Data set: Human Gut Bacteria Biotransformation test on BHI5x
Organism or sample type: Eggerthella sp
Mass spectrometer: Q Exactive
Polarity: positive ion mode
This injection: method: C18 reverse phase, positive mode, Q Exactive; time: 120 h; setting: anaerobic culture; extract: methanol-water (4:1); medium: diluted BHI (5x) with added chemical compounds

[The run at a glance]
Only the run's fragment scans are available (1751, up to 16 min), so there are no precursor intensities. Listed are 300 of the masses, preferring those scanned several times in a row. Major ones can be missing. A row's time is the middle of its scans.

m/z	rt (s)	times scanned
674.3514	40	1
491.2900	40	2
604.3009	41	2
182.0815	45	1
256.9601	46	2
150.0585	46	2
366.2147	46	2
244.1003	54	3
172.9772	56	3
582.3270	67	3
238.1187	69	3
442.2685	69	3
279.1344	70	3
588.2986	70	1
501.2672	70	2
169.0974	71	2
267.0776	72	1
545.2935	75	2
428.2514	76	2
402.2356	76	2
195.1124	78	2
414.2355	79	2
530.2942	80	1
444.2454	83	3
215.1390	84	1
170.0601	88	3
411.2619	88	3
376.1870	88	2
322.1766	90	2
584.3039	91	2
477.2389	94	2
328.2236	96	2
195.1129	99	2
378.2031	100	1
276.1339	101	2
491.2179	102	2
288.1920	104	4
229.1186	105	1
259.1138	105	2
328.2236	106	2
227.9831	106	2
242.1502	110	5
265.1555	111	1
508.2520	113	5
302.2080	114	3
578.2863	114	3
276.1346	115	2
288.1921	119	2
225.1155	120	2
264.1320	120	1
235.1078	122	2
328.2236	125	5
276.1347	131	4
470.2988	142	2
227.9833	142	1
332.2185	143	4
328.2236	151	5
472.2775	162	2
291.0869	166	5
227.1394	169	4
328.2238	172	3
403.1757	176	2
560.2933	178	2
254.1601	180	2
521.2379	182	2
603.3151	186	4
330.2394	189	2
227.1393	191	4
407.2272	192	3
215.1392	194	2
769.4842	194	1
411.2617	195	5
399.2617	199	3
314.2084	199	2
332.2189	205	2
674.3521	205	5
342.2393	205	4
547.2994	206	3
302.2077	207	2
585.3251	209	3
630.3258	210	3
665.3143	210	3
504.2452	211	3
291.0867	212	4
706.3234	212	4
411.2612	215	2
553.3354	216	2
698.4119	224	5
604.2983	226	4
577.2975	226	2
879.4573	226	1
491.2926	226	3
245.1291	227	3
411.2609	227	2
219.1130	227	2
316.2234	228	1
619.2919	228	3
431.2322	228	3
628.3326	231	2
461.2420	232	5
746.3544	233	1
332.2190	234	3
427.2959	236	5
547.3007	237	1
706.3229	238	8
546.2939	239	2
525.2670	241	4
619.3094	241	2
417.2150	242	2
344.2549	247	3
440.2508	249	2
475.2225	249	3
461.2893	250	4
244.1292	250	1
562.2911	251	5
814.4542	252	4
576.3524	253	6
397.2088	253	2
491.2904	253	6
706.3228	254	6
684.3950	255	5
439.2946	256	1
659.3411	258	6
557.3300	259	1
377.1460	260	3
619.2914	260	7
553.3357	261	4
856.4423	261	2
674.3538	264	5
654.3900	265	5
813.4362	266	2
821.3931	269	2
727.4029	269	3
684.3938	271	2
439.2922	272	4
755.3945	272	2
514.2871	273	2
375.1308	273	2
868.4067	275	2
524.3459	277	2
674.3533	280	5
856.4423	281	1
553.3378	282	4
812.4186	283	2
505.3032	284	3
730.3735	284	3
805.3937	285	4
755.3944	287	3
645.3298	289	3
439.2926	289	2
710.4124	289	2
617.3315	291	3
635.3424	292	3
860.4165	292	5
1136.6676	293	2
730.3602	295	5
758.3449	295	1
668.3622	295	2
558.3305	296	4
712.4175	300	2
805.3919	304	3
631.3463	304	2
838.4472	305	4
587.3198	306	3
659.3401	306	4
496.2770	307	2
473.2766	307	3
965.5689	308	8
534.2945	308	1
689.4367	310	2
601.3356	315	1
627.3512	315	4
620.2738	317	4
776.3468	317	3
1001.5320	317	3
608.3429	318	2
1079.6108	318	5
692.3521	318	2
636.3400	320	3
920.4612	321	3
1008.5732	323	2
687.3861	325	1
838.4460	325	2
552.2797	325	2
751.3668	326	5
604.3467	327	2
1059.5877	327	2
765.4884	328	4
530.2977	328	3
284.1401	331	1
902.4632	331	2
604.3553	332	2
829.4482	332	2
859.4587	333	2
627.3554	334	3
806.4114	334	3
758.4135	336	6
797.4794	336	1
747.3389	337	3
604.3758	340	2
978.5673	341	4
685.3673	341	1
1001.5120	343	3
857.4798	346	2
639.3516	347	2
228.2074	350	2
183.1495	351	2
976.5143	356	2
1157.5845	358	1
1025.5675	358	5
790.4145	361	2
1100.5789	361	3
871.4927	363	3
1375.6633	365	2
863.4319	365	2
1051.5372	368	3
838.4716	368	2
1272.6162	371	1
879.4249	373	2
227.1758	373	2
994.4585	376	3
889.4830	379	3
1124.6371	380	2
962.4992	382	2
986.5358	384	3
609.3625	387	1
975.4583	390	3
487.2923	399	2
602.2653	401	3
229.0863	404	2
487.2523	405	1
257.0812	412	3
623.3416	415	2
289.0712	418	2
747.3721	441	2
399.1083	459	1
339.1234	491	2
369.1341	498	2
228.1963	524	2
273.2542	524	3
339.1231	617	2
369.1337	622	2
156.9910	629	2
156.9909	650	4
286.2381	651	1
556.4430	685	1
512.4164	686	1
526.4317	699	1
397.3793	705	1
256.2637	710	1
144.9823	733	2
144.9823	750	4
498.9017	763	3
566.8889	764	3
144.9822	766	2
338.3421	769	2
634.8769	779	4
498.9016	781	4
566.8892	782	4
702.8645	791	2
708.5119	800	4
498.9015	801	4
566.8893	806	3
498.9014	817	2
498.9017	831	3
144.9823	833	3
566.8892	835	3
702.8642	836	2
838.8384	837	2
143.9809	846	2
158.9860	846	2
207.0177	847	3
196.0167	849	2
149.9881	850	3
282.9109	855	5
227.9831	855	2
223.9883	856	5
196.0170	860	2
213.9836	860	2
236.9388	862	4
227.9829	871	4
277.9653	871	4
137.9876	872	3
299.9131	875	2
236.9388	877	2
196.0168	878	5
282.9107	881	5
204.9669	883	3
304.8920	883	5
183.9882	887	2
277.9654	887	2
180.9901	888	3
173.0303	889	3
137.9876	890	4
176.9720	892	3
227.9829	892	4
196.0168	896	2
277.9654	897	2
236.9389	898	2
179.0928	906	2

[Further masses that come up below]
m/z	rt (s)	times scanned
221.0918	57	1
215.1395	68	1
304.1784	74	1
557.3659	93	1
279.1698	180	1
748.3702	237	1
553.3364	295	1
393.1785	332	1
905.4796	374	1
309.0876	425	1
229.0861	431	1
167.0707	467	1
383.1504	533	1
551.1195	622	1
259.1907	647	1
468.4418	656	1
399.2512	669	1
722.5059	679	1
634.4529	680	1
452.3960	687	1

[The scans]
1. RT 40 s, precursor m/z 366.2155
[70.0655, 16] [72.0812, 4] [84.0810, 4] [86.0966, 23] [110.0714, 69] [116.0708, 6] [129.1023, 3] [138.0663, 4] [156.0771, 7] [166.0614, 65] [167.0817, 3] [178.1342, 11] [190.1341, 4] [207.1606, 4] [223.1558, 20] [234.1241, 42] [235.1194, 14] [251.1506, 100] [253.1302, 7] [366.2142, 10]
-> Tentatively CC(C)CC(N)C(=O)NC(Cc1cnc[nH]1)C(=O)N1CCCC1C(=O)O or a related isomer (C17H27N5O4, [M+H]+). Confidence 0.53.
Possible structures for C17H27N5O4 [M+H]+ (probability):
- CC(C)CC(N)C(=O)NC(Cc1cnc[nH]1)C(=O)N1CCCC1C(=O)O 0.39
- CCC(C)C(N)C(=O)NC(Cc1cnc[nH]1)C(=O)N1CCCC1C(=O)O 0.17
- something else 0.44
Fragment ions:
- 70.0655: C4H8N+
- 72.0812: C4H10N+
- 86.0966: C5H12N+
- 110.0714: C5H8N3+
- 116.0708: C5H10NO2+
- 156.0771: C6H10N3O2+
- 166.0614: C7H8N3O2+
- 178.1342: C10H16N3+
- 223.1558: C11H19N4O+
- 234.1241: C12H16N3O2+
- 235.1194: C11H15N4O2+
- 251.1506: C12H19N4O2+
- 253.1302: C11H17N4O3+
- 366.2142: C17H28N5O4+ (precursor)

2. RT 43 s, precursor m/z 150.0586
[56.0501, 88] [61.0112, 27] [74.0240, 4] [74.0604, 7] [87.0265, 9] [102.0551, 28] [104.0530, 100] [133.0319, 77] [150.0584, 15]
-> Level 2: Methionine | C5H11NO2S | [M+H]+ | CSCCC(N)C(=O)O.
Fragment ions:
- 56.0501: C3H6N+
- 61.0112: C2H5S+
- 74.0240: C2H4NO2+
- 74.0604: C3H8NO+
- 87.0265: C4H7S+
- 102.0551: C4H8NO2+
- 104.0530: C4H10NS+
- 133.0319: C5H9O2S+
- 150.0584: C5H12NO2S+ (precursor)

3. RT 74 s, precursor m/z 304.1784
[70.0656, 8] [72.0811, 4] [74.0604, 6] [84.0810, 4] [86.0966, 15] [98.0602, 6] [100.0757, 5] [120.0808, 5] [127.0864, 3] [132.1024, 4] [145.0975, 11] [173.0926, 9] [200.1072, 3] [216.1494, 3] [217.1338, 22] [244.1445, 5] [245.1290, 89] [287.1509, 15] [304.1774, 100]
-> [M+H]+ of C15H21N5O2; probably N=C(N)NCCCC1NC(=O)C(Cc2ccccc2)NC1=O or a near isomer. Confidence 0.73. Class: Carboxylic acids and derivatives.
Fragment ions:
- 70.0656: C4H8N+
- 72.0811: C4H10N+
- 74.0604: C3H8NO+
- 84.0810: C5H10N+
- 86.0966: C5H12N+
- 98.0602: C5H8NO+
- 100.0757: C5H10NO+
- 120.0808: C8H10N+
- 132.1024: C6H14NO2+
- 145.0975: C6H13N2O2+
- 217.1338: C13H17N2O+
- 244.1445: C14H18N3O+
- 245.1290: C14H17N2O2+
- 287.1509: C15H19N4O2+
- 304.1774: C15H22N5O2+ (precursor)

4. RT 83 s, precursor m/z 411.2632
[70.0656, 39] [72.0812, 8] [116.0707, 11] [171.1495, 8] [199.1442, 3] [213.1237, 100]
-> [M+H]+ of C20H34N4O5; probably CC(C)C(N)C(=O)NC(C(=O)N1CCCC1C(=O)N1CCCC1C(=O)O)C(C)C or a near isomer. Confidence 0.76.
Fragment ions:
- 70.0656: C4H8N+
- 72.0812: C4H10N+
- 116.0707: C5H10NO2+
- 171.1495: C9H19N2O+
- 213.1237: C10H17N2O3+

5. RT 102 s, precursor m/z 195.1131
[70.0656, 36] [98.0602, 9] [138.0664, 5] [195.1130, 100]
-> Tentatively O=C1C2CCCN2C(=O)C2CCCN12 or a related isomer (C10H14N2O2, [M+H]+). Confidence 0.61.
Fragment ions:
- 70.0656: C4H8N+
- 98.0602: C5H8NO+
- 195.1130: C10H15N2O2+ (precursor)

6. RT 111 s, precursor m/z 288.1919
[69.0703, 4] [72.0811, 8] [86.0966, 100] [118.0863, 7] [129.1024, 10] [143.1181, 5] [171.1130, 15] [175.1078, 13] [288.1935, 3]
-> Tentatively Ile-Gly-Val, CCC(C)C(N)C(=O)NCC(=O)NC(C(=O)O)C(C)C or a related isomer (C13H25N3O4, [M+H]+). Confidence 0.57. Class: Polypeptides.
Fragment ions:
- 69.0703: C5H9+
- 72.0811: C4H10N+
- 86.0966: C5H12N+
- 118.0863: C5H12NO2+
- 129.1024: C6H13N2O+
- 143.1181: C7H15N2O+
- 171.1130: C8H15N2O2+
- 175.1078: C7H15N2O3+
- 288.1935: C13H26N3O4+ (precursor)

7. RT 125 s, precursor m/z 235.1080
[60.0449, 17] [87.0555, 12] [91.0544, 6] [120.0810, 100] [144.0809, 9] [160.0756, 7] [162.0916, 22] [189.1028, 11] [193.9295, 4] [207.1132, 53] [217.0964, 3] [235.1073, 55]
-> Tentatively CYCLO(-PHE-SER), O=C1NC(Cc2ccccc2)C(=O)NC1CO or a related isomer (C12H14N2O3, [M+H]+). Confidence 0.63. Class: Carboxylic acids and derivatives.
Fragment ions:
- 60.0449: C2H6NO+
- 87.0555: C3H7N2O+
- 91.0544: C7H7+
- 120.0810: C8H10N+
- 144.0809: C10H10N+
- 160.0756: C10H10NO+
- 162.0916: C10H12NO+
- 189.1028: C11H13N2O+
- 207.1132: C11H15N2O2+
- 235.1073: C12H15N2O3+ (precursor)

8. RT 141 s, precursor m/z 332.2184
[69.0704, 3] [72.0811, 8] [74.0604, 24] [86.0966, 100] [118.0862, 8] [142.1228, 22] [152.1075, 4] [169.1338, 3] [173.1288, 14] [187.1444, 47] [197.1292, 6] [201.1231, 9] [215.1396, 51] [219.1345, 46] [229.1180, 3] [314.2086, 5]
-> Tentatively Ile-Thr-Val, CCC(C)C(N)C(=O)NC(C(=O)NC(C(=O)O)C(C)C)C(C)O or a related isomer (C15H29N3O5, [M+H]+). Confidence 0.52. Class: Polypeptides.
Possible structures for C15H29N3O5 [M+H]+ (probability):
- Ile-Thr-Val, CCC(C)C(N)C(=O)NC(C(=O)NC(C(=O)O)C(C)C)C(C)O 0.41
- Leu-Thr-Val, CC(C)CC(N)C(=O)NC(C(=O)NC(C(=O)O)C(C)C)C(C)O 0.07
- something else 0.52
Fragment ions:
- 72.0811: C4H10N+
- 74.0604: C3H8NO+
- 86.0966: C5H12N+
- 118.0862: C5H12NO2+
- 142.1228: C8H16NO+
- 173.1288: C8H17N2O2+
- 187.1444: C9H19N2O2+
- 197.1292: C10H17N2O2+
- 201.1231: C9H17N2O3+
- 215.1396: C10H19N2O3+
- 219.1345: C9H19N2O4+
- 314.2086: C15H28N3O4+

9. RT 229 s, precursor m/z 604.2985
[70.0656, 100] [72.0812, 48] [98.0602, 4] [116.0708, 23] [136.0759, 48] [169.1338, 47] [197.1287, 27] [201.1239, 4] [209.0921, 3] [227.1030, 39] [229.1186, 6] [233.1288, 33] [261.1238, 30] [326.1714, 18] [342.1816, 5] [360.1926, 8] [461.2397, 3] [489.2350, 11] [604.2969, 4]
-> Tentatively beta-casochemotide-1, CC(C)C(NC(=O)C1CCCN1C(=O)C(N)Cc1ccc(O)cc1)C(=O)NC(CCC(=O)O)C(=O)N1CCCC1C(=O)O or a related isomer (C29H41N5O9, [M+H]+). Confidence 0.52.
Fragment ions:
- 70.0656: C4H8N+
- 72.0812: C4H10N+
- 98.0602: C5H8NO+
- 116.0708: C5H10NO2+
- 136.0759: C8H10NO+
- 169.1338: C9H17N2O+
- 197.1287: C10H17N2O2+
- 227.1030: C10H15N2O4+
- 229.1186: C10H17N2O4+
- 233.1288: C13H17N2O2+
- 261.1238: C14H17N2O3+
- 326.1714: C15H24N3O5+
- 342.1816: C19H24N3O3+
- 360.1926: C19H26N3O4+
- 489.2350: C24H33N4O7+
- 604.2969: C29H42N5O9+ (precursor)

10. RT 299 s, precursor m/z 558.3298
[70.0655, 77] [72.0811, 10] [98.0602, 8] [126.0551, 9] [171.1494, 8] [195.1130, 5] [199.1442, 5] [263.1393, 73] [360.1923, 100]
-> [M+H]+ of C29H43N5O6; probably CC(C)C(N)C(=O)NC(C(=O)N1CCCC1C(=O)N1CCCC1C(=O)NC(Cc1ccccc1)C(=O)O)C(C)C or a near isomer. Confidence 0.78.
Fragment ions:
- 70.0655: C4H8N+
- 72.0811: C4H10N+
- 98.0602: C5H8NO+
- 126.0551: C6H8NO2+
- 171.1494: C9H19N2O+
- 195.1130: C10H15N2O2+
- 199.1442: C10H19N2O2+
- 263.1393: C14H19N2O3+
- 360.1923: C19H26N3O4+

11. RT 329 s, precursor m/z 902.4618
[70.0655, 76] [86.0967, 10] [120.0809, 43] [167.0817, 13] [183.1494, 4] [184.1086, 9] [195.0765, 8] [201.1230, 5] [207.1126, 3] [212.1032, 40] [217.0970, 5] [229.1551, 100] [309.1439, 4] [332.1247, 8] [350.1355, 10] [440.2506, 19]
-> Tentatively CCC(C)C(NC(=O)C1CCCN1C(=O)C(CC(N)=O)NC(=O)C1CCCN1C(=O)C(NC(=O)C(CC(=O)O)NC(=O)C(CO)NC(=O)C(N)Cc1ccccc1)C(C)CC)C(=O)O or a related isomer (C42H63N9O13, [M+H]+). Confidence 0.51.
Possible structures for C42H63N9O13 [M+H]+ (probability):
- CCC(C)C(NC(=O)C1CCCN1C(=O)C(CC(N)=O)NC(=O)C1CCCN1C(=O)C(NC(=O)C(CC(=O)O)NC(=O)C(CO)NC(=O)C(N)Cc1ccccc1)C(C)CC)C(=O)O 0.28
- CCC(C)C(NC(=O)C(CC(=O)O)NC(=O)C(CO)NC(=O)C(N)Cc1ccccc1)C(=O)N1CCCC1C(=O)NC(CC(N)=O)C(=O)N1CCCC1C(=O)NC(CC(C)C)C(=O)O (in silico) 0.03
- something else 0.69
Fragment ions:
- 70.0655: C4H8N+
- 86.0967: C5H12N+
- 120.0809: C8H10N+
- 167.0817: C8H11N2O2+
- 183.1494: C10H19N2O+
- 184.1086: C8H14N3O2+
- 195.0765: C9H11N2O3+
- 201.1230: C9H17N2O3+
- 212.1032: C9H14N3O3+
- 217.0970: C12H13N2O2+
- 229.1551: C11H21N2O3+

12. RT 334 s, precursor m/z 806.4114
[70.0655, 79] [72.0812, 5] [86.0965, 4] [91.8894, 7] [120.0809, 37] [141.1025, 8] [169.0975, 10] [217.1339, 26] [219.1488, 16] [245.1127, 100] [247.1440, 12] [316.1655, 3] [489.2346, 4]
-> [M+H]+ of C41H55N7O10; probably CC(NC(=O)C(NC(=O)C(N)Cc1ccccc1)C(C)C)C(=O)N1CCCC1C(=O)NC(Cc1ccccc1)C(=O)N1CCCC1C(=O)NC(CCC(=O)O)C(=O)O or a near isomer. Confidence 0.74.
Fragment ions:
- 70.0655: C4H8N+
- 72.0812: C4H10N+
- 120.0809: C8H10N+
- 141.1025: C7H13N2O+
- 169.0975: C8H13N2O2+
- 217.1339: C13H17N2O+
- 219.1488: C13H19N2O+
- 245.1127: C10H17N2O5+
- 247.1440: C14H19N2O2+
- 489.2346: C24H33N4O7+

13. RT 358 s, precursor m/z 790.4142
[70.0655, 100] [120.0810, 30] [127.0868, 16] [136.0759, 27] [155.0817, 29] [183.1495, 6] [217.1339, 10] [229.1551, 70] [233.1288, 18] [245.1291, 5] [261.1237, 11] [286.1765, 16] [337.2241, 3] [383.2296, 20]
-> Tentatively CCC(C)C(NC(=O)C1CCCN1C(=O)CNC(=O)C1CCCN1C(=O)C(Cc1ccccc1)NC(=O)C1CCCN1C(=O)C(N)Cc1ccc(O)cc1)C(=O)O or a related isomer (C41H55N7O9, [M+H]+). Confidence 0.70.
Fragment ions:
- 70.0655: C4H8N+
- 120.0810: C8H10N+
- 127.0868: C6H11N2O+
- 136.0759: C8H10NO+
- 155.0817: C7H11N2O2+
- 183.1495: C10H19N2O+
- 217.1339: C13H17N2O+
- 229.1551: C11H21N2O3+
- 233.1288: C13H17N2O2+
- 245.1291: C14H17N2O2+
- 261.1237: C14H17N2O3+
- 286.1765: C13H24N3O4+
- 383.2296: C18H31N4O5+

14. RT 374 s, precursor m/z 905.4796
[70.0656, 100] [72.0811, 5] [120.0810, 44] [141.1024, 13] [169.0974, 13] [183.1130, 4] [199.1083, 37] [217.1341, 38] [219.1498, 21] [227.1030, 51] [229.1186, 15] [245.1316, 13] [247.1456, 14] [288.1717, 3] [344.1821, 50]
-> [M+H]+ of C46H64N8O11; probably CC(NC(=O)C(NC(=O)C(N)Cc1ccccc1)C(C)C)C(=O)N1CCCC1C(=O)NC(Cc1ccccc1)C(=O)N1CCCC1C(=O)NC(CCC(=O)O)C(=O)NC(C(=O)O)C(C)C or a near isomer. Confidence 0.74.
Fragment ions:
- 70.0656: C4H8N+
- 72.0811: C4H10N+
- 120.0810: C8H10N+
- 141.1024: C7H13N2O+
- 169.0974: C8H13N2O2+
- 199.1083: C9H15N2O3+
- 217.1341: C13H17N2O+
- 219.1498: C13H19N2O+
- 227.1030: C10H15N2O4+
- 229.1186: C10H17N2O4+

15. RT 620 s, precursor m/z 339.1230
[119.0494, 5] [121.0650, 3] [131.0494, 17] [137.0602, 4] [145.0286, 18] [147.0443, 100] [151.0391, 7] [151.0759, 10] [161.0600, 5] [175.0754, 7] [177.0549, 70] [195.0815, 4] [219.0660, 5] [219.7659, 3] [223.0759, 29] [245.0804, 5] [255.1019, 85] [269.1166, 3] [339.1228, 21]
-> [M+H]+ of Demethoxycurcumin (C20H18O5); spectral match. COc1cc(C=CC(=O)CC(=O)C=Cc2ccc(O)cc2)ccc1O.
Fragment ions:
- 119.0494: C8H7O+
- 121.0650: C8H9O+
- 131.0494: C9H7O+
- 137.0602: C8H9O2+
- 145.0286: C9H5O2+
- 147.0443: C9H7O2+ coumaroyl acylium
- 151.0391: C8H7O3+
- 151.0759: C9H11O2+
- 161.0600: C10H9O2+
- 175.0754: C11H11O2+
- 177.0549: C10H9O3+ feruloyl acylium
- 195.0815: C14H11O+
- 219.0660: C12H11O4+
- 223.0759: C15H11O2+
- 255.1019: C16H15O3+
- 269.1166: C17H17O3+
- 339.1228: C20H19O5+ (precursor)

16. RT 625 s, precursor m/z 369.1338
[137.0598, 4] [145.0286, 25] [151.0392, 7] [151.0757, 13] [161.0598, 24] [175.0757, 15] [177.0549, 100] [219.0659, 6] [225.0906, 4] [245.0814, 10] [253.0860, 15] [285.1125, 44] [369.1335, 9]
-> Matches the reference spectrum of curcumin. Formula C21H20O6, ion [M+H]+, structure COc1cc(C=CC(=O)CC(=O)C=Cc2ccc(O)c(OC)c2)ccc1O. Alternative with the same formula: COc1cc(C=CC(=O)C=C(O)C=Cc2ccc(O)c(OC)c2)ccc1O.
Fragment ions:
- 137.0598: C8H9O2+
- 145.0286: C9H5O2+
- 151.0392: C8H7O3+
- 151.0757: C9H11O2+
- 161.0598: C10H9O2+
- 175.0757: C11H11O2+
- 177.0549: C10H9O3+
- 219.0659: C12H11O4+
- 225.0906: C15H13O2+
- 245.0814: C14H13O4+
- 253.0860: C16H13O3+
- 285.1125: C17H17O4+
- 369.1335: C21H21O6+ (precursor)

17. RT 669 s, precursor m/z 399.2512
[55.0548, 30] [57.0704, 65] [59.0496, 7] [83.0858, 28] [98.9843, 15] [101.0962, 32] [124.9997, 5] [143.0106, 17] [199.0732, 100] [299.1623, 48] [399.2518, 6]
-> Tri(butoxyethyl)phosphate, CCCCOCCOP(=O)(OCCOCCCC)OCCOCCCC; C18H39O7P, [M+H]+. No standard was run. Confidence 0.97.
Possible structures for C18H39O7P [M+H]+ (probability):
- Tri(butoxyethyl)phosphate, CCCCOCCOP(=O)(OCCOCCCC)OCCOCCCC 0.97
- something else 0.03
Fragment ions:
- 55.0548: C4H7+
- 57.0704: C4H9+
- 59.0496: C3H7O+
- 83.0858: C6H11+
- 98.9843: H4O4P+
- 101.0962: C6H13O+
- 124.9997: C2H6O4P+
- 143.0106: C2H8O5P+
- 199.0732: C6H16O5P+
- 299.1623: C12H28O6P+
- 399.2518: C18H40O7P+ (precursor)

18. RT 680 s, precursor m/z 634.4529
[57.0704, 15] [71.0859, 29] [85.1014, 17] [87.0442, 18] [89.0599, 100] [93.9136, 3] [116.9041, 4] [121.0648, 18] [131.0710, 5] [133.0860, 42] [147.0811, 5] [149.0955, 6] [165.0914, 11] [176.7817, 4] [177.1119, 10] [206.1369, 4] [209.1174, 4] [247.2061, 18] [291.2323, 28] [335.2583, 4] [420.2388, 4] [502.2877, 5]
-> Nonoxynol-9, C33H60O10, [M+NH4]+, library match (level 2). SMILES CCCCCCCCCc1ccc(OCCOCCOCCOCCOCCOCCOCCOCCOCCO)cc1.
Fragment ions:
- 57.0704: C4H9+
- 71.0859: C5H11+
- 85.1014: C6H13+
- 87.0442: C4H7O2+
- 89.0599: C4H9O2+
- 121.0648: C8H9O+
- 131.0710: C6H11O3+
- 133.0860: C6H13O3+
- 147.0811: C10H11O+
- 149.0955: C10H13O+
- 165.0914: C10H13O2+
- 177.1119: C8H17O4+
- 209.1174: C12H17O3+
- 247.2061: C17H27O+
- 291.2323: C19H31O2+
- 335.2583: C21H35O3+

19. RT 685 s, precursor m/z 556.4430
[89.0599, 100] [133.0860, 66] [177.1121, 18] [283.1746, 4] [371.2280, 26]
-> [M+NH4]+ of C28H58O9; probably Octaethylene glycol monododecyl ether, CCCCCCCCCCCCOCCOCCOCCOCCOCCOCCOCCOCCO or a near isomer. Confidence 0.75. Class: Organooxygen compounds.
Fragment ions:
- 89.0599: C4H9O2+
- 133.0860: C6H13O3+
- 177.1121: C8H17O4+
- 371.2280: C16H35O9+

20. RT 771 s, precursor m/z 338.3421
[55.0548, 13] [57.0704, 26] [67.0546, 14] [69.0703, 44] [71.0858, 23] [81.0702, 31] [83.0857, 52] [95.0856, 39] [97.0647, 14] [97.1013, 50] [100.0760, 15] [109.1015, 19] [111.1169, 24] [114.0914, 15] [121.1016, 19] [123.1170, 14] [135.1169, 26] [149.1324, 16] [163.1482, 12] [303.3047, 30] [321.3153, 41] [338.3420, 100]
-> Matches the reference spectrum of FA 22:1 amide: C22H43NO, ion [M+H]+. Double-bond position and branching are not determined.
Fragment ions:
- 55.0548: C4H7+
- 57.0704: C4H9+
- 67.0546: C5H7+
- 69.0703: C5H9+
- 71.0858: C5H11+
- 81.0702: C6H9+
- 83.0857: C6H11+
- 95.0856: C7H11+
- 97.0647: C6H9O+
- 97.1013: C7H13+
- 100.0760: C5H10NO+
- 109.1015: C8H13+
- 111.1169: C8H15+
- 114.0914: C6H12NO+
- 121.1016: C9H13+
- 123.1170: C9H15+
- 135.1169: C10H15+
- 149.1324: C11H17+
- 163.1482: C12H19+
- 303.3047: C22H39+
- 321.3153: C22H41O+
- 338.3420: C22H44NO+ (precursor)

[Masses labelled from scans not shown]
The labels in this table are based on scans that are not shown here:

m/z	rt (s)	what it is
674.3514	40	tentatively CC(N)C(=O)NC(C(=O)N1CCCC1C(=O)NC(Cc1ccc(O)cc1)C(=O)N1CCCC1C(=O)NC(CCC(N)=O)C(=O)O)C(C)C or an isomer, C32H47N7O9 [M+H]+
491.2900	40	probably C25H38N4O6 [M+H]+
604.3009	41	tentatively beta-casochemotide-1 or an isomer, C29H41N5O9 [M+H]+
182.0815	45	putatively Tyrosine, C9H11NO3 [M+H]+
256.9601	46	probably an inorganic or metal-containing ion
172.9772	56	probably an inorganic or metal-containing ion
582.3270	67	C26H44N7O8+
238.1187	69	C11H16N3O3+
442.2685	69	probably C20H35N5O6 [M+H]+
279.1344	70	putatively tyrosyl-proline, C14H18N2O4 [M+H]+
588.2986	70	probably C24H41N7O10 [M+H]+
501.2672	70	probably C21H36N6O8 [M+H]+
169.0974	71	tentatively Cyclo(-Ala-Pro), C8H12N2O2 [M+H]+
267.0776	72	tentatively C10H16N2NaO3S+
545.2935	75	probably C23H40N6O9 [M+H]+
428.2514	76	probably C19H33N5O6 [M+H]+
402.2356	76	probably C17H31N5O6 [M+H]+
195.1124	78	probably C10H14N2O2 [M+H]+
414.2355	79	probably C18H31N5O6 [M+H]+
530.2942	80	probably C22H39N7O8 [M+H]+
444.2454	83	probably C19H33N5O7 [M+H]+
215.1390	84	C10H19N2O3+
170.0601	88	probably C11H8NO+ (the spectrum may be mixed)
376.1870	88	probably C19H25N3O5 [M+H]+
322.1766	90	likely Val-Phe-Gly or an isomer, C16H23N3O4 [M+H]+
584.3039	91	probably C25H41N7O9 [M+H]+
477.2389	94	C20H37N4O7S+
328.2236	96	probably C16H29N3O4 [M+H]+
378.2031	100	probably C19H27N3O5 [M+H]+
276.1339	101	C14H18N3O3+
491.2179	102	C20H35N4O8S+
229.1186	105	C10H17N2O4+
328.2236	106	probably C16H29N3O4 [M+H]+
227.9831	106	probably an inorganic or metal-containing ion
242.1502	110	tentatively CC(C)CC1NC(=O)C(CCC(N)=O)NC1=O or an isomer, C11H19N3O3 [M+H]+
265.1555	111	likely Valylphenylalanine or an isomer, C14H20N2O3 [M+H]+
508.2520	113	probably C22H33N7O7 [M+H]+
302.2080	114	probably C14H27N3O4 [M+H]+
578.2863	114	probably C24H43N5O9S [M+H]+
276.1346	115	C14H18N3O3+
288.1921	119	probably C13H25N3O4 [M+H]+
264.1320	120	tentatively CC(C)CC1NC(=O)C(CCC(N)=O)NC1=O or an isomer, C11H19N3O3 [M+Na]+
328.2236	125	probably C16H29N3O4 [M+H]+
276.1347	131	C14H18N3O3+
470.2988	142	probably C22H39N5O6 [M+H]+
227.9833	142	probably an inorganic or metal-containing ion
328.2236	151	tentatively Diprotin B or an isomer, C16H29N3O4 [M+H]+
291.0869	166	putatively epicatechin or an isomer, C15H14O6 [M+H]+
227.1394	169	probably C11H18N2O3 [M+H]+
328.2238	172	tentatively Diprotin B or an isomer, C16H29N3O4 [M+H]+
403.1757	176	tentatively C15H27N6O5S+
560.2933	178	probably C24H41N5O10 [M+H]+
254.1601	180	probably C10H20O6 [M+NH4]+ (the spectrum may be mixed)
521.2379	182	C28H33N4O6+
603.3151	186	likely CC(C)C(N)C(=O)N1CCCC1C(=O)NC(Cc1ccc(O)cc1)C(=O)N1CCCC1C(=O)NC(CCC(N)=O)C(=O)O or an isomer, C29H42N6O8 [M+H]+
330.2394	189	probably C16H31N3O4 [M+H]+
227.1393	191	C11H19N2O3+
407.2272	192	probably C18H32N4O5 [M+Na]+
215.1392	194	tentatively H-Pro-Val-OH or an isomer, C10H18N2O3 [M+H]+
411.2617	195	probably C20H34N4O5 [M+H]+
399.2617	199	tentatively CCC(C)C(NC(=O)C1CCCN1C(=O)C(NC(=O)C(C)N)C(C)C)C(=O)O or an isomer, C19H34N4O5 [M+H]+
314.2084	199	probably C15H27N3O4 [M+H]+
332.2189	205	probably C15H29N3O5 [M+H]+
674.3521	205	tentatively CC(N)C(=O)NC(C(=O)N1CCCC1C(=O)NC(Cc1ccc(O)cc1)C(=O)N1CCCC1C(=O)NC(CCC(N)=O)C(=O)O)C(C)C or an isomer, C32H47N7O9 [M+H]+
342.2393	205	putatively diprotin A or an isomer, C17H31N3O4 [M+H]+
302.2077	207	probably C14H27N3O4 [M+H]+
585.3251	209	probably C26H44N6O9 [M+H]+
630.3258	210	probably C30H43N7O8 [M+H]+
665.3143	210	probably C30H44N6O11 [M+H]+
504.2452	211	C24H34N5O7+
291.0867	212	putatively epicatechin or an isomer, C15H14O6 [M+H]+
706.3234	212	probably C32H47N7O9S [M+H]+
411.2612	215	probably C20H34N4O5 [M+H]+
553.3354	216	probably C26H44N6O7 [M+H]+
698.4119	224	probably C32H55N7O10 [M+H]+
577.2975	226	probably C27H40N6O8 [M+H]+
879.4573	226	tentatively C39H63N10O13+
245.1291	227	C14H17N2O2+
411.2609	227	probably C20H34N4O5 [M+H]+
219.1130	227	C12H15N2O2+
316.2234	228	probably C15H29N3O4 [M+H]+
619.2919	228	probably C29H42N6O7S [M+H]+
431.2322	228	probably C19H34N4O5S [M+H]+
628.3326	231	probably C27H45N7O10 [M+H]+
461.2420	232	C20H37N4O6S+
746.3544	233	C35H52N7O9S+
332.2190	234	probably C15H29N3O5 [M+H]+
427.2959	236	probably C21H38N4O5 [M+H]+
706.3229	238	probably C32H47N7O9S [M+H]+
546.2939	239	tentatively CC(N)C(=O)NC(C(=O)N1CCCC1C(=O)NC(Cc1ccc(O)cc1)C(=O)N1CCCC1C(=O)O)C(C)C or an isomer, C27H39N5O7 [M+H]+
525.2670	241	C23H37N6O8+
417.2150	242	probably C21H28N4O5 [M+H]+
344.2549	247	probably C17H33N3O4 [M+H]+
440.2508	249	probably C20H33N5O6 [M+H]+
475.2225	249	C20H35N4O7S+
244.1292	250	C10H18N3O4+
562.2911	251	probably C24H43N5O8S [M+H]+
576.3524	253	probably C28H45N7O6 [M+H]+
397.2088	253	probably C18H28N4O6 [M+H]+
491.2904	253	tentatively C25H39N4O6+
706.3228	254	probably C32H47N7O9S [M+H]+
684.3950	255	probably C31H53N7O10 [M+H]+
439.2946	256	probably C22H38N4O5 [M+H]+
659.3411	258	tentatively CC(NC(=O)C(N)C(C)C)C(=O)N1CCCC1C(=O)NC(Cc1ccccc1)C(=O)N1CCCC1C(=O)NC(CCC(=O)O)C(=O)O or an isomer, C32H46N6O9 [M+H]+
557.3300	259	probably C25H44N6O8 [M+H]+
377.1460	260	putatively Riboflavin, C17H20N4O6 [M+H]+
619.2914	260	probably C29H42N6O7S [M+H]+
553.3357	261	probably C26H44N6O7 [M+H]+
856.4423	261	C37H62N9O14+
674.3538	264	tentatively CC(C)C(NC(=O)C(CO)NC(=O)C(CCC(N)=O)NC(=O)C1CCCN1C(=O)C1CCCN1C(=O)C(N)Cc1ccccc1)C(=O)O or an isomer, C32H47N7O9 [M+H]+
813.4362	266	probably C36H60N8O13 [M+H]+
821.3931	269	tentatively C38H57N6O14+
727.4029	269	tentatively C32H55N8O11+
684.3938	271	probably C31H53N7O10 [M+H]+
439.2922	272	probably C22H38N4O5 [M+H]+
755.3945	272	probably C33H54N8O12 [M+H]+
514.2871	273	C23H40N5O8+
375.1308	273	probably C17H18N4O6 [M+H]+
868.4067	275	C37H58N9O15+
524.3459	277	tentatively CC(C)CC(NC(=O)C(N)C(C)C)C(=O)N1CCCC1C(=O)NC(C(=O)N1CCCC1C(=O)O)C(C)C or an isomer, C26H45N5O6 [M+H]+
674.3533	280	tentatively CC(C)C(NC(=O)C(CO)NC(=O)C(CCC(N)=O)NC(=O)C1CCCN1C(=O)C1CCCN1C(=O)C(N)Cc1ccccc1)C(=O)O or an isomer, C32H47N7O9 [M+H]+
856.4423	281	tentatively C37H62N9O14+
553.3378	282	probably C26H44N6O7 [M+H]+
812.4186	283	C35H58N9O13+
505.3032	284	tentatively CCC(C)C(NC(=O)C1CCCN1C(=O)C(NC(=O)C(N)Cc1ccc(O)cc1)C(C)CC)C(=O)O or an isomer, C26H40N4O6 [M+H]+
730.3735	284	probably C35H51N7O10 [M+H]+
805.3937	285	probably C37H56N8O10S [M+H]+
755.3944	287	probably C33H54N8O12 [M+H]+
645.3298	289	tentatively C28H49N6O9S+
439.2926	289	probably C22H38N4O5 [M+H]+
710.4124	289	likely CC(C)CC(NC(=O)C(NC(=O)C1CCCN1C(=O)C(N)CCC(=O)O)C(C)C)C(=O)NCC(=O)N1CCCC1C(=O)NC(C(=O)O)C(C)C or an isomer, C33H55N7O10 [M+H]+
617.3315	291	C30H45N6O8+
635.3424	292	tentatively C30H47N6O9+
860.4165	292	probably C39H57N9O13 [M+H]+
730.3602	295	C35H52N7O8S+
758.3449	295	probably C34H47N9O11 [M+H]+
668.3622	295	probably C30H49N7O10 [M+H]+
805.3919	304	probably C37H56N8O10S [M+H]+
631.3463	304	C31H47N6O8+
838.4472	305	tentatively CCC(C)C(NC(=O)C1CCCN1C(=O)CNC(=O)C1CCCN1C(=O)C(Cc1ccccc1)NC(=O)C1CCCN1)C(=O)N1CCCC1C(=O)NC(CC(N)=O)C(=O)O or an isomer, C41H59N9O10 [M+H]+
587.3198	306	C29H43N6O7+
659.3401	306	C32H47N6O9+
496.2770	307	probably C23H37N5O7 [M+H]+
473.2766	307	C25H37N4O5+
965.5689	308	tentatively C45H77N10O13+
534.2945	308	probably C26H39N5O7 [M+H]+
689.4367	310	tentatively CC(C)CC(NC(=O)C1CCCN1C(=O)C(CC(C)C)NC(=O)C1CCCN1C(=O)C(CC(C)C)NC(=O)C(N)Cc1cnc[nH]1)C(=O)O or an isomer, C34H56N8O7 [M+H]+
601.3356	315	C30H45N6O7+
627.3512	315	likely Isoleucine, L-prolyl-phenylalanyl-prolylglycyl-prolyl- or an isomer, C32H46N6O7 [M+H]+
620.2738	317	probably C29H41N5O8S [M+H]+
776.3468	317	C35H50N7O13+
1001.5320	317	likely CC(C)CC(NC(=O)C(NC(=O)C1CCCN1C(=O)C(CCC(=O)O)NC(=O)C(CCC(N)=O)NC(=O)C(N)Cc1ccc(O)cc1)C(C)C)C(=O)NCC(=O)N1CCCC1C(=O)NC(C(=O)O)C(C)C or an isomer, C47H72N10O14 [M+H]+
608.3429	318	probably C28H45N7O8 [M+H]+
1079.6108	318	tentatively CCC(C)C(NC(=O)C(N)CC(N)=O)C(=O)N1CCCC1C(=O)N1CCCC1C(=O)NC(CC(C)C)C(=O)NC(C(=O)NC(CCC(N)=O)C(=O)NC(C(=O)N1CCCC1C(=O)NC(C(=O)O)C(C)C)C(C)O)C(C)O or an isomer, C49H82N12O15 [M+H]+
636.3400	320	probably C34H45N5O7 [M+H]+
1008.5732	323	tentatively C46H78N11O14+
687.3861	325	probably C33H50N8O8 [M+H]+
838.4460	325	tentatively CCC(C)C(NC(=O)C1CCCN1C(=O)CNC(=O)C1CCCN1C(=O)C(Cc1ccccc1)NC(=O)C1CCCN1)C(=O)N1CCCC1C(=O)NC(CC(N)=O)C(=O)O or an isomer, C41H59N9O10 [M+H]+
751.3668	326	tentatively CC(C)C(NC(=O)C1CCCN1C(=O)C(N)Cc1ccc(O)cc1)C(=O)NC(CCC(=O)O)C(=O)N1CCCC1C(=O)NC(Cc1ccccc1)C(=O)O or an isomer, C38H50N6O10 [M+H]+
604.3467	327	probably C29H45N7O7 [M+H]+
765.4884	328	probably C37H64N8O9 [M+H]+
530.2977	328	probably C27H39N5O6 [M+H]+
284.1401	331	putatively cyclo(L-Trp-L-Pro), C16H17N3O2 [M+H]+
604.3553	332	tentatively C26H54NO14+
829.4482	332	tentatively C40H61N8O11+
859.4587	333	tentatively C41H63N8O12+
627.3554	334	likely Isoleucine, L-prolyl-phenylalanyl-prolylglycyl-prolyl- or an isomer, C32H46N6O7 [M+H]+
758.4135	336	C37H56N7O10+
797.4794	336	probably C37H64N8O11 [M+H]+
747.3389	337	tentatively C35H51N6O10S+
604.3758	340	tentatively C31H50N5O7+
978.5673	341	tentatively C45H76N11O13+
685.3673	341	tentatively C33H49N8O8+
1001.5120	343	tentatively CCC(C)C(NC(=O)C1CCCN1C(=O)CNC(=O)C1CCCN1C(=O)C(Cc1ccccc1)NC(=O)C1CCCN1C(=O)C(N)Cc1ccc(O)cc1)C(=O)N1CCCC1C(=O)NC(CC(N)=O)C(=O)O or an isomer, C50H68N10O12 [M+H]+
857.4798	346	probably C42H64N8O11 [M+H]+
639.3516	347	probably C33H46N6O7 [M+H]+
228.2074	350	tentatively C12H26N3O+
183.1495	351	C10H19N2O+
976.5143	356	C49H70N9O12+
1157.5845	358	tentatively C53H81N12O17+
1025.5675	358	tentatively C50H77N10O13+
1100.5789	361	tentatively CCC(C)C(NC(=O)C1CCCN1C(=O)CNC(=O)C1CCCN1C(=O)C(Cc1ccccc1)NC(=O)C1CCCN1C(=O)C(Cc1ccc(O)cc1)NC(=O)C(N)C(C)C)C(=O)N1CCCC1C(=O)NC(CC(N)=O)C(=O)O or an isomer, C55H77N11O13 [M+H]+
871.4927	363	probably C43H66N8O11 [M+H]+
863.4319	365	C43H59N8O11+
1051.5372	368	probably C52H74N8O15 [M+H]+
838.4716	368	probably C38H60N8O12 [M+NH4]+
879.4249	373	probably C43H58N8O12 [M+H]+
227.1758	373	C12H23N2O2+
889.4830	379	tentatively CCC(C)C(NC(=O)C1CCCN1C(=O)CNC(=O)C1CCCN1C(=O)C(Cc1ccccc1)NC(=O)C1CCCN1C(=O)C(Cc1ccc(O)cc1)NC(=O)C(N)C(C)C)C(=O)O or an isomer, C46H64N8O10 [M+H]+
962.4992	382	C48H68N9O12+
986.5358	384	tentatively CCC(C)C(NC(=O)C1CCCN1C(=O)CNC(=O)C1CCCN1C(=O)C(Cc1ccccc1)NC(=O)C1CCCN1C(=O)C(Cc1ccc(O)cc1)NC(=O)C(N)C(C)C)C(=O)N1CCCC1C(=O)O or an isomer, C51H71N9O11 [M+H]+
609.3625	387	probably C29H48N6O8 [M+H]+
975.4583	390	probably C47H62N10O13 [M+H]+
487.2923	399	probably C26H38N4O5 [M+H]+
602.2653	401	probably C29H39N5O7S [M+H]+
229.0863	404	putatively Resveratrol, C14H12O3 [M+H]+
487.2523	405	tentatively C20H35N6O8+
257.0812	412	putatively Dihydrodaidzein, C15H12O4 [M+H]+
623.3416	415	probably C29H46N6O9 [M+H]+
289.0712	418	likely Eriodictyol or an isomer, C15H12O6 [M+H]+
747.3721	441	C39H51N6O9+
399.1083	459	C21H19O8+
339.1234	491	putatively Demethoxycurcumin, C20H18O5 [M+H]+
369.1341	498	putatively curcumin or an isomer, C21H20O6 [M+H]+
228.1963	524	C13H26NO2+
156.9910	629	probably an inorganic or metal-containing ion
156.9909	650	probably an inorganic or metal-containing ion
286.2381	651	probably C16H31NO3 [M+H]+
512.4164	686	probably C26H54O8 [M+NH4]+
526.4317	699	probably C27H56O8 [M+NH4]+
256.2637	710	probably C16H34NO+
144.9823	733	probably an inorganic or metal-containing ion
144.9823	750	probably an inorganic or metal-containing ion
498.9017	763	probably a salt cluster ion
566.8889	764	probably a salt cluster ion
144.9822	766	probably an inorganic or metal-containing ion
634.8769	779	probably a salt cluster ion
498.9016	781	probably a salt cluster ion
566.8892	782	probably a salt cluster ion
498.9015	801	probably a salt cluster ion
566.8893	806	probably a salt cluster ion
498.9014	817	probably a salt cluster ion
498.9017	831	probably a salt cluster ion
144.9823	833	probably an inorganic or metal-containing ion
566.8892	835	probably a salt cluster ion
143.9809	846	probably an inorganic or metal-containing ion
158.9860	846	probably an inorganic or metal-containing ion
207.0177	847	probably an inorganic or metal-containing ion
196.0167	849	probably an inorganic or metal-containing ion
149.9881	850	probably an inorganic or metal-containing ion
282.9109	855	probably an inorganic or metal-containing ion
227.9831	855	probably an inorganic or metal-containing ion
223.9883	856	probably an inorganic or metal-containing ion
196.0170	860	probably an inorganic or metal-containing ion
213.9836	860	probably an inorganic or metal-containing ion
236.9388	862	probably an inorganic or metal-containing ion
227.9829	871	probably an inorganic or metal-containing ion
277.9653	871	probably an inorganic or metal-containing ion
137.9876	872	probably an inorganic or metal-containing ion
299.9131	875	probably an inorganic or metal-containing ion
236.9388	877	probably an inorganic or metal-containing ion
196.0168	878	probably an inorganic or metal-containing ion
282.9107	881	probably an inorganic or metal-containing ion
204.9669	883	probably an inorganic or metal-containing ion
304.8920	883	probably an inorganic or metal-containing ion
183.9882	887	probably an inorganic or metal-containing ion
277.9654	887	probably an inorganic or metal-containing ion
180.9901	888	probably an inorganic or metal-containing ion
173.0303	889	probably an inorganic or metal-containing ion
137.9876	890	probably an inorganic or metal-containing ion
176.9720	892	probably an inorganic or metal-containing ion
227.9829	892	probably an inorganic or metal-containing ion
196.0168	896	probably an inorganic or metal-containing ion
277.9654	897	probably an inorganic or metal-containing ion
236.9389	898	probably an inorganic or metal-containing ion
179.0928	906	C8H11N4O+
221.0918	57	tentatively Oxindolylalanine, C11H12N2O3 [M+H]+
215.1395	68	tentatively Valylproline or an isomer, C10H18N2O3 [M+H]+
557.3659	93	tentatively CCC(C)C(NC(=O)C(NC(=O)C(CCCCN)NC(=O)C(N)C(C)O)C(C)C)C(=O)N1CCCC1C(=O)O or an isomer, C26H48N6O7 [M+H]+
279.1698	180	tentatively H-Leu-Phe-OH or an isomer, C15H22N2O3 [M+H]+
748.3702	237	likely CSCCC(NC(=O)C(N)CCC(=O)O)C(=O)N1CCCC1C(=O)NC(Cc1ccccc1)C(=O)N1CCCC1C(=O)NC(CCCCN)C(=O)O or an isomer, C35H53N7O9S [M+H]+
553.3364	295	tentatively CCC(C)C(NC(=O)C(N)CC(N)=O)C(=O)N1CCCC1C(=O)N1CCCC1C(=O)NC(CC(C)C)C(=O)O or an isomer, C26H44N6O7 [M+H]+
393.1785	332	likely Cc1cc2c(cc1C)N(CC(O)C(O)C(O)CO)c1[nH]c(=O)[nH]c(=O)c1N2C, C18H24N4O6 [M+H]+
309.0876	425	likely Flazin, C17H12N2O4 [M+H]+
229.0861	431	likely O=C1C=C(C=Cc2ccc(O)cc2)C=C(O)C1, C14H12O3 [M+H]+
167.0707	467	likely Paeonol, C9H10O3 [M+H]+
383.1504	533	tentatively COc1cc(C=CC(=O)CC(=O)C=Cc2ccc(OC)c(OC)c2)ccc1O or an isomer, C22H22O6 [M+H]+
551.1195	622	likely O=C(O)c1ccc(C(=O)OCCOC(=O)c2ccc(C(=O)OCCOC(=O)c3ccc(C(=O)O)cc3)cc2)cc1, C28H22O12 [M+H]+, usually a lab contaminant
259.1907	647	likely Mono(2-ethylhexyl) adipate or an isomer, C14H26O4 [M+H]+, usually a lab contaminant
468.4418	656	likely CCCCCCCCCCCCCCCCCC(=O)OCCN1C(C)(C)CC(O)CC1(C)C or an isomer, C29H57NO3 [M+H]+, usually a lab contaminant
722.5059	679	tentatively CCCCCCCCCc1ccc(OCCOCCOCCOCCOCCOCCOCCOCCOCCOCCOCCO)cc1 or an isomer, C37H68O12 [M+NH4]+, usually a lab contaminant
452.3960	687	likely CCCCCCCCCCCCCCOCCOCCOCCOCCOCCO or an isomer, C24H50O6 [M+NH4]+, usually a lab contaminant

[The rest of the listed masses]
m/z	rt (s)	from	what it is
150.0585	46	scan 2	putatively Methionine, C5H11NO2S [M+H]+
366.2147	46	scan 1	tentatively CC(C)CC(N)C(=O)NC(Cc1cnc[nH]1)C(=O)N1CCCC1C(=O)O or an isomer, C17H27N5O4 [M+H]+
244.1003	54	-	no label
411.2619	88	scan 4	likely CC(C)C(N)C(=O)NC(C(=O)N1CCCC1C(=O)N1CCCC1C(=O)O)C(C)C or an isomer, C20H34N4O5 [M+H]+
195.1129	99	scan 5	tentatively O=C1C2CCCN2C(=O)C2CCCN12 or an isomer, C10H14N2O2 [M+H]+
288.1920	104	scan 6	tentatively Ile-Gly-Val or an isomer, C13H25N3O4 [M+H]+
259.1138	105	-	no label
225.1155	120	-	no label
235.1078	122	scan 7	tentatively CYCLO(-PHE-SER) or an isomer, C12H14N2O3 [M+H]+
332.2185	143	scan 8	tentatively Ile-Thr-Val or an isomer, C15H29N3O5 [M+H]+
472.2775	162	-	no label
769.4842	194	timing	probably [2M+H]+ of the molecule that gives 407.2272 (C18H32N4O5)
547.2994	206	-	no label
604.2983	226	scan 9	tentatively beta-casochemotide-1 or an isomer, C29H41N5O9 [M+H]+
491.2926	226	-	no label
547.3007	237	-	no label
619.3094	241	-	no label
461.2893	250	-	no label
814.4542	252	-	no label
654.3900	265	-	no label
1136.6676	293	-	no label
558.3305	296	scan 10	likely CC(C)C(N)C(=O)NC(C(=O)N1CCCC1C(=O)N1CCCC1C(=O)NC(Cc1ccccc1)C(=O)O)C(C)C or an isomer, C29H43N5O6 [M+H]+
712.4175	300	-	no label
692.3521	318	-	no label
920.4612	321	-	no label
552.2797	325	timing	probably [M+Na]+ of the molecule that gives 530.2977 (C27H39N5O6)
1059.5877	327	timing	probably [2M+H]+ of the molecule that gives 530.2977 (C27H39N5O6)
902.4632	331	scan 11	tentatively CCC(C)C(NC(=O)C1CCCN1C(=O)C(CC(N)=O)NC(=O)C1CCCN1C(=O)C(NC(=O)C(CC(=O)O)NC(=O)C(CO)NC(=O)C(N)Cc1ccccc1)C(C)CC)C(=O)O or an isomer, C42H63N9O13 [M+H]+
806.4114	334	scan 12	likely CC(NC(=O)C(NC(=O)C(N)Cc1ccccc1)C(C)C)C(=O)N1CCCC1C(=O)NC(Cc1ccccc1)C(=O)N1CCCC1C(=O)NC(CCC(=O)O)C(=O)O or an isomer, C41H55N7O10 [M+H]+
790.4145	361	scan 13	tentatively CCC(C)C(NC(=O)C1CCCN1C(=O)CNC(=O)C1CCCN1C(=O)C(Cc1ccccc1)NC(=O)C1CCCN1C(=O)C(N)Cc1ccc(O)cc1)C(=O)O or an isomer, C41H55N7O9 [M+H]+
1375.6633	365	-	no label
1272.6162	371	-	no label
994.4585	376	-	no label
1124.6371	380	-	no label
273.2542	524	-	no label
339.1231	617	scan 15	putatively Demethoxycurcumin, C20H18O5 [M+H]+
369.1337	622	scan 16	putatively curcumin or an isomer, C21H20O6 [M+H]+
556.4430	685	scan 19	likely Octaethylene glycol monododecyl ether or an isomer, C28H58O9 [M+NH4]+, usually a lab contaminant
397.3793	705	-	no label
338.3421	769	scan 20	putatively FA 22:1 amide, C22H43NO [M+H]+, usually a lab contaminant
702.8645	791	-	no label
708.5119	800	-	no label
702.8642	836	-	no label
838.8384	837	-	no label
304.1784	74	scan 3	likely N=C(N)NCCCC1NC(=O)C(Cc2ccccc2)NC1=O or an isomer, C15H21N5O2 [M+H]+
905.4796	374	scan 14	likely CC(NC(=O)C(NC(=O)C(N)Cc1ccccc1)C(C)C)C(=O)N1CCCC1C(=O)NC(Cc1ccccc1)C(=O)N1CCCC1C(=O)NC(CCC(=O)O)C(=O)NC(C(=O)O)C(C)C or an isomer, C46H64N8O11 [M+H]+
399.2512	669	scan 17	Tri(butoxyethyl)phosphate, C18H39O7P [M+H]+, usually a lab contaminant
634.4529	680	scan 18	putatively Nonoxynol-9, C33H60O10 [M+NH4]+, usually a lab contaminant

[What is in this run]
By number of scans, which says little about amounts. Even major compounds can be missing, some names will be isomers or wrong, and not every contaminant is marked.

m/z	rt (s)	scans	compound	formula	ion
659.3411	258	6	tentatively CC(NC(=O)C(N)C(C)C)C(=O)N1CCCC1C(=O)NC(Cc1ccccc1)C(=O)N1CCCC1C(=O)NC(CCC(=O)O)C(=O)O or an isomer	C32H46N6O9	[M+H]+
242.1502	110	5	tentatively CC(C)CC1NC(=O)C(CCC(N)=O)NC1=O or an isomer	C11H19N3O3	[M+H]+
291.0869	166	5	putatively epicatechin or an isomer	C15H14O6	[M+H]+
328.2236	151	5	tentatively Diprotin B or an isomer	C16H29N3O4	[M+H]+
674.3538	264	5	tentatively CC(C)C(NC(=O)C(CO)NC(=O)C(CCC(N)=O)NC(=O)C1CCCN1C(=O)C1CCCN1C(=O)C(N)Cc1ccccc1)C(=O)O or an isomer	C32H47N7O9	[M+H]+
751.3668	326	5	tentatively CC(C)C(NC(=O)C1CCCN1C(=O)C(N)Cc1ccc(O)cc1)C(=O)NC(CCC(=O)O)C(=O)N1CCCC1C(=O)NC(Cc1ccccc1)C(=O)O or an isomer	C38H50N6O10	[M+H]+
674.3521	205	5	tentatively CC(N)C(=O)NC(C(=O)N1CCCC1C(=O)NC(Cc1ccc(O)cc1)C(=O)N1CCCC1C(=O)NC(CCC(N)=O)C(=O)O)C(C)C or an isomer	C32H47N7O9	[M+H]+
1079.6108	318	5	tentatively CCC(C)C(NC(=O)C(N)CC(N)=O)C(=O)N1CCCC1C(=O)N1CCCC1C(=O)NC(CC(C)C)C(=O)NC(C(=O)NC(CCC(N)=O)C(=O)NC(C(=O)N1CCCC1C(=O)NC(C(=O)O)C(C)C)C(C)O)C(C)O or an isomer	C49H82N12O15	[M+H]+
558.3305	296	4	likely CC(C)C(N)C(=O)NC(C(=O)N1CCCC1C(=O)N1CCCC1C(=O)NC(Cc1ccccc1)C(=O)O)C(C)C or an isomer	C29H43N5O6	[M+H]+
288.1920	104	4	tentatively Ile-Gly-Val or an isomer	C13H25N3O4	[M+H]+
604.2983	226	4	tentatively beta-casochemotide-1 or an isomer	C29H41N5O9	[M+H]+
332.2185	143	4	tentatively Ile-Thr-Val or an isomer	C15H29N3O5	[M+H]+
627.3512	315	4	likely Isoleucine, L-prolyl-phenylalanyl-prolylglycyl-prolyl- or an isomer	C32H46N6O7	[M+H]+
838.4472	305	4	tentatively CCC(C)C(NC(=O)C1CCCN1C(=O)CNC(=O)C1CCCN1C(=O)C(Cc1ccccc1)NC(=O)C1CCCN1)C(=O)N1CCCC1C(=O)NC(CC(N)=O)C(=O)O or an isomer	C41H59N9O10	[M+H]+
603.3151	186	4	likely CC(C)C(N)C(=O)N1CCCC1C(=O)NC(Cc1ccc(O)cc1)C(=O)N1CCCC1C(=O)NC(CCC(N)=O)C(=O)O or an isomer	C29H42N6O8	[M+H]+
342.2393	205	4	putatively diprotin A or an isomer	C17H31N3O4	[M+H]+
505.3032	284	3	tentatively CCC(C)C(NC(=O)C1CCCN1C(=O)C(NC(=O)C(N)Cc1ccc(O)cc1)C(C)CC)C(=O)O or an isomer	C26H40N4O6	[M+H]+
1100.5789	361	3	tentatively CCC(C)C(NC(=O)C1CCCN1C(=O)CNC(=O)C1CCCN1C(=O)C(Cc1ccccc1)NC(=O)C1CCCN1C(=O)C(Cc1ccc(O)cc1)NC(=O)C(N)C(C)C)C(=O)N1CCCC1C(=O)NC(CC(N)=O)C(=O)O or an isomer	C55H77N11O13	[M+H]+
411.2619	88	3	likely CC(C)C(N)C(=O)NC(C(=O)N1CCCC1C(=O)N1CCCC1C(=O)O)C(C)C or an isomer	C20H34N4O5	[M+H]+
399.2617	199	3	tentatively CCC(C)C(NC(=O)C1CCCN1C(=O)C(NC(=O)C(C)N)C(C)C)C(=O)O or an isomer	C19H34N4O5	[M+H]+
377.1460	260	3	putatively Riboflavin	C17H20N4O6	[M+H]+
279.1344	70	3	putatively tyrosyl-proline	C14H18N2O4	[M+H]+
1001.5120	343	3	tentatively CCC(C)C(NC(=O)C1CCCN1C(=O)CNC(=O)C1CCCN1C(=O)C(Cc1ccccc1)NC(=O)C1CCCN1C(=O)C(N)Cc1ccc(O)cc1)C(=O)N1CCCC1C(=O)NC(CC(N)=O)C(=O)O or an isomer	C50H68N10O12	[M+H]+
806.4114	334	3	likely CC(NC(=O)C(NC(=O)C(N)Cc1ccccc1)C(C)C)C(=O)N1CCCC1C(=O)NC(Cc1ccccc1)C(=O)N1CCCC1C(=O)NC(CCC(=O)O)C(=O)O or an isomer	C41H55N7O10	[M+H]+
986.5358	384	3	tentatively CCC(C)C(NC(=O)C1CCCN1C(=O)CNC(=O)C1CCCN1C(=O)C(Cc1ccccc1)NC(=O)C1CCCN1C(=O)C(Cc1ccc(O)cc1)NC(=O)C(N)C(C)C)C(=O)N1CCCC1C(=O)O or an isomer	C51H71N9O11	[M+H]+
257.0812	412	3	putatively Dihydrodaidzein	C15H12O4	[M+H]+
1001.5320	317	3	likely CC(C)CC(NC(=O)C(NC(=O)C1CCCN1C(=O)C(CCC(=O)O)NC(=O)C(CCC(N)=O)NC(=O)C(N)Cc1ccc(O)cc1)C(C)C)C(=O)NCC(=O)N1CCCC1C(=O)NC(C(=O)O)C(C)C or an isomer	C47H72N10O14	[M+H]+
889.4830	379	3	tentatively CCC(C)C(NC(=O)C1CCCN1C(=O)CNC(=O)C1CCCN1C(=O)C(Cc1ccccc1)NC(=O)C1CCCN1C(=O)C(Cc1ccc(O)cc1)NC(=O)C(N)C(C)C)C(=O)O or an isomer	C46H64N8O10	[M+H]+
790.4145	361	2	tentatively CCC(C)C(NC(=O)C1CCCN1C(=O)CNC(=O)C1CCCN1C(=O)C(Cc1ccccc1)NC(=O)C1CCCN1C(=O)C(N)Cc1ccc(O)cc1)C(=O)O or an isomer	C41H55N7O9	[M+H]+
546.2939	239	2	tentatively CC(N)C(=O)NC(C(=O)N1CCCC1C(=O)NC(Cc1ccc(O)cc1)C(=O)N1CCCC1C(=O)O)C(C)C or an isomer	C27H39N5O7	[M+H]+
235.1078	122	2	tentatively CYCLO(-PHE-SER) or an isomer	C12H14N2O3	[M+H]+
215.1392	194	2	tentatively H-Pro-Val-OH or an isomer	C10H18N2O3	[M+H]+
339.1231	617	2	putatively Demethoxycurcumin	C20H18O5	[M+H]+
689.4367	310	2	tentatively CC(C)CC(NC(=O)C1CCCN1C(=O)C(CC(C)C)NC(=O)C1CCCN1C(=O)C(CC(C)C)NC(=O)C(N)Cc1cnc[nH]1)C(=O)O or an isomer	C34H56N8O7	[M+H]+
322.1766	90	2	likely Val-Phe-Gly or an isomer	C16H23N3O4	[M+H]+
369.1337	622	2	putatively curcumin or an isomer	C21H20O6	[M+H]+
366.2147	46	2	tentatively CC(C)CC(N)C(=O)NC(Cc1cnc[nH]1)C(=O)N1CCCC1C(=O)O or an isomer	C17H27N5O4	[M+H]+
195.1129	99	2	tentatively O=C1C2CCCN2C(=O)C2CCCN12 or an isomer	C10H14N2O2	[M+H]+
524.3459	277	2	tentatively CC(C)CC(NC(=O)C(N)C(C)C)C(=O)N1CCCC1C(=O)NC(C(=O)N1CCCC1C(=O)O)C(C)C or an isomer	C26H45N5O6	[M+H]+
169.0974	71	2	tentatively Cyclo(-Ala-Pro)	C8H12N2O2	[M+H]+
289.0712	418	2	likely Eriodictyol or an isomer	C15H12O6	[M+H]+
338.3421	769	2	putatively FA 22:1 amide, usually a lab contaminant	C22H43NO	[M+H]+
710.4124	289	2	likely CC(C)CC(NC(=O)C(NC(=O)C1CCCN1C(=O)C(N)CCC(=O)O)C(C)C)C(=O)NCC(=O)N1CCCC1C(=O)NC(C(=O)O)C(C)C or an isomer	C33H55N7O10	[M+H]+
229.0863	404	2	putatively Resveratrol	C14H12O3	[M+H]+
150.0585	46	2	putatively Methionine	C5H11NO2S	[M+H]+
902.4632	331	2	tentatively CCC(C)C(NC(=O)C1CCCN1C(=O)C(CC(N)=O)NC(=O)C1CCCN1C(=O)C(NC(=O)C(CC(=O)O)NC(=O)C(CO)NC(=O)C(N)Cc1ccccc1)C(C)CC)C(=O)O or an isomer	C42H63N9O13	[M+H]+
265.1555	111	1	likely Valylphenylalanine or an isomer	C14H20N2O3	[M+H]+
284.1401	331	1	putatively cyclo(L-Trp-L-Pro)	C16H17N3O2	[M+H]+
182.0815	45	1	putatively Tyrosine	C9H11NO3	[M+H]+
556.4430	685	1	likely Octaethylene glycol monododecyl ether or an isomer, usually a lab contaminant	C28H58O9	[M+NH4]+
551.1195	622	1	likely O=C(O)c1ccc(C(=O)OCCOC(=O)c2ccc(C(=O)OCCOC(=O)c3ccc(C(=O)O)cc3)cc2)cc1, usually a lab contaminant	C28H22O12	[M+H]+
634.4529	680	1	putatively Nonoxynol-9, usually a lab contaminant	C33H60O10	[M+NH4]+
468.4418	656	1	likely CCCCCCCCCCCCCCCCCC(=O)OCCN1C(C)(C)CC(O)CC1(C)C or an isomer, usually a lab contaminant	C29H57NO3	[M+H]+
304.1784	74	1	likely N=C(N)NCCCC1NC(=O)C(Cc2ccccc2)NC1=O or an isomer	C15H21N5O2	[M+H]+
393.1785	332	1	likely Cc1cc2c(cc1C)N(CC(O)C(O)C(O)CO)c1[nH]c(=O)[nH]c(=O)c1N2C	C18H24N4O6	[M+H]+
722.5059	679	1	tentatively CCCCCCCCCc1ccc(OCCOCCOCCOCCOCCOCCOCCOCCOCCOCCOCCO)cc1 or an isomer, usually a lab contaminant	C37H68O12	[M+NH4]+
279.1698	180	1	tentatively H-Leu-Phe-OH or an isomer	C15H22N2O3	[M+H]+
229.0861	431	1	likely O=C1C=C(C=Cc2ccc(O)cc2)C=C(O)C1	C14H12O3	[M+H]+
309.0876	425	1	likely Flazin	C17H12N2O4	[M+H]+
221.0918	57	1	tentatively Oxindolylalanine	C11H12N2O3	[M+H]+
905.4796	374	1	likely CC(NC(=O)C(NC(=O)C(N)Cc1ccccc1)C(C)C)C(=O)N1CCCC1C(=O)NC(Cc1ccccc1)C(=O)N1CCCC1C(=O)NC(CCC(=O)O)C(=O)NC(C(=O)O)C(C)C or an isomer	C46H64N8O11	[M+H]+
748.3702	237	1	likely CSCCC(NC(=O)C(N)CCC(=O)O)C(=O)N1CCCC1C(=O)NC(Cc1ccccc1)C(=O)N1CCCC1C(=O)NC(CCCCN)C(=O)O or an isomer	C35H53N7O9S	[M+H]+
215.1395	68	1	tentatively Valylproline or an isomer	C10H18N2O3	[M+H]+
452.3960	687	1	likely CCCCCCCCCCCCCCOCCOCCOCCOCCOCCO or an isomer, usually a lab contaminant	C24H50O6	[M+NH4]+
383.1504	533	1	tentatively COc1cc(C=CC(=O)CC(=O)C=Cc2ccc(OC)c(OC)c2)ccc1O or an isomer	C22H22O6	[M+H]+
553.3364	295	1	tentatively CCC(C)C(NC(=O)C(N)CC(N)=O)C(=O)N1CCCC1C(=O)N1CCCC1C(=O)NC(CC(C)C)C(=O)O or an isomer	C26H44N6O7	[M+H]+
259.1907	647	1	likely Mono(2-ethylhexyl) adipate or an isomer, usually a lab contaminant	C14H26O4	[M+H]+
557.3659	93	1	tentatively CCC(C)C(NC(=O)C(NC(=O)C(CCCCN)NC(=O)C(N)C(C)O)C(C)C)C(=O)N1CCCC1C(=O)O or an isomer	C26H48N6O7	[M+H]+
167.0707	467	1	likely Paeonol	C9H10O3	[M+H]+
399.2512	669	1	Tri(butoxyethyl)phosphate, usually a lab contaminant	C18H39O7P	[M+H]+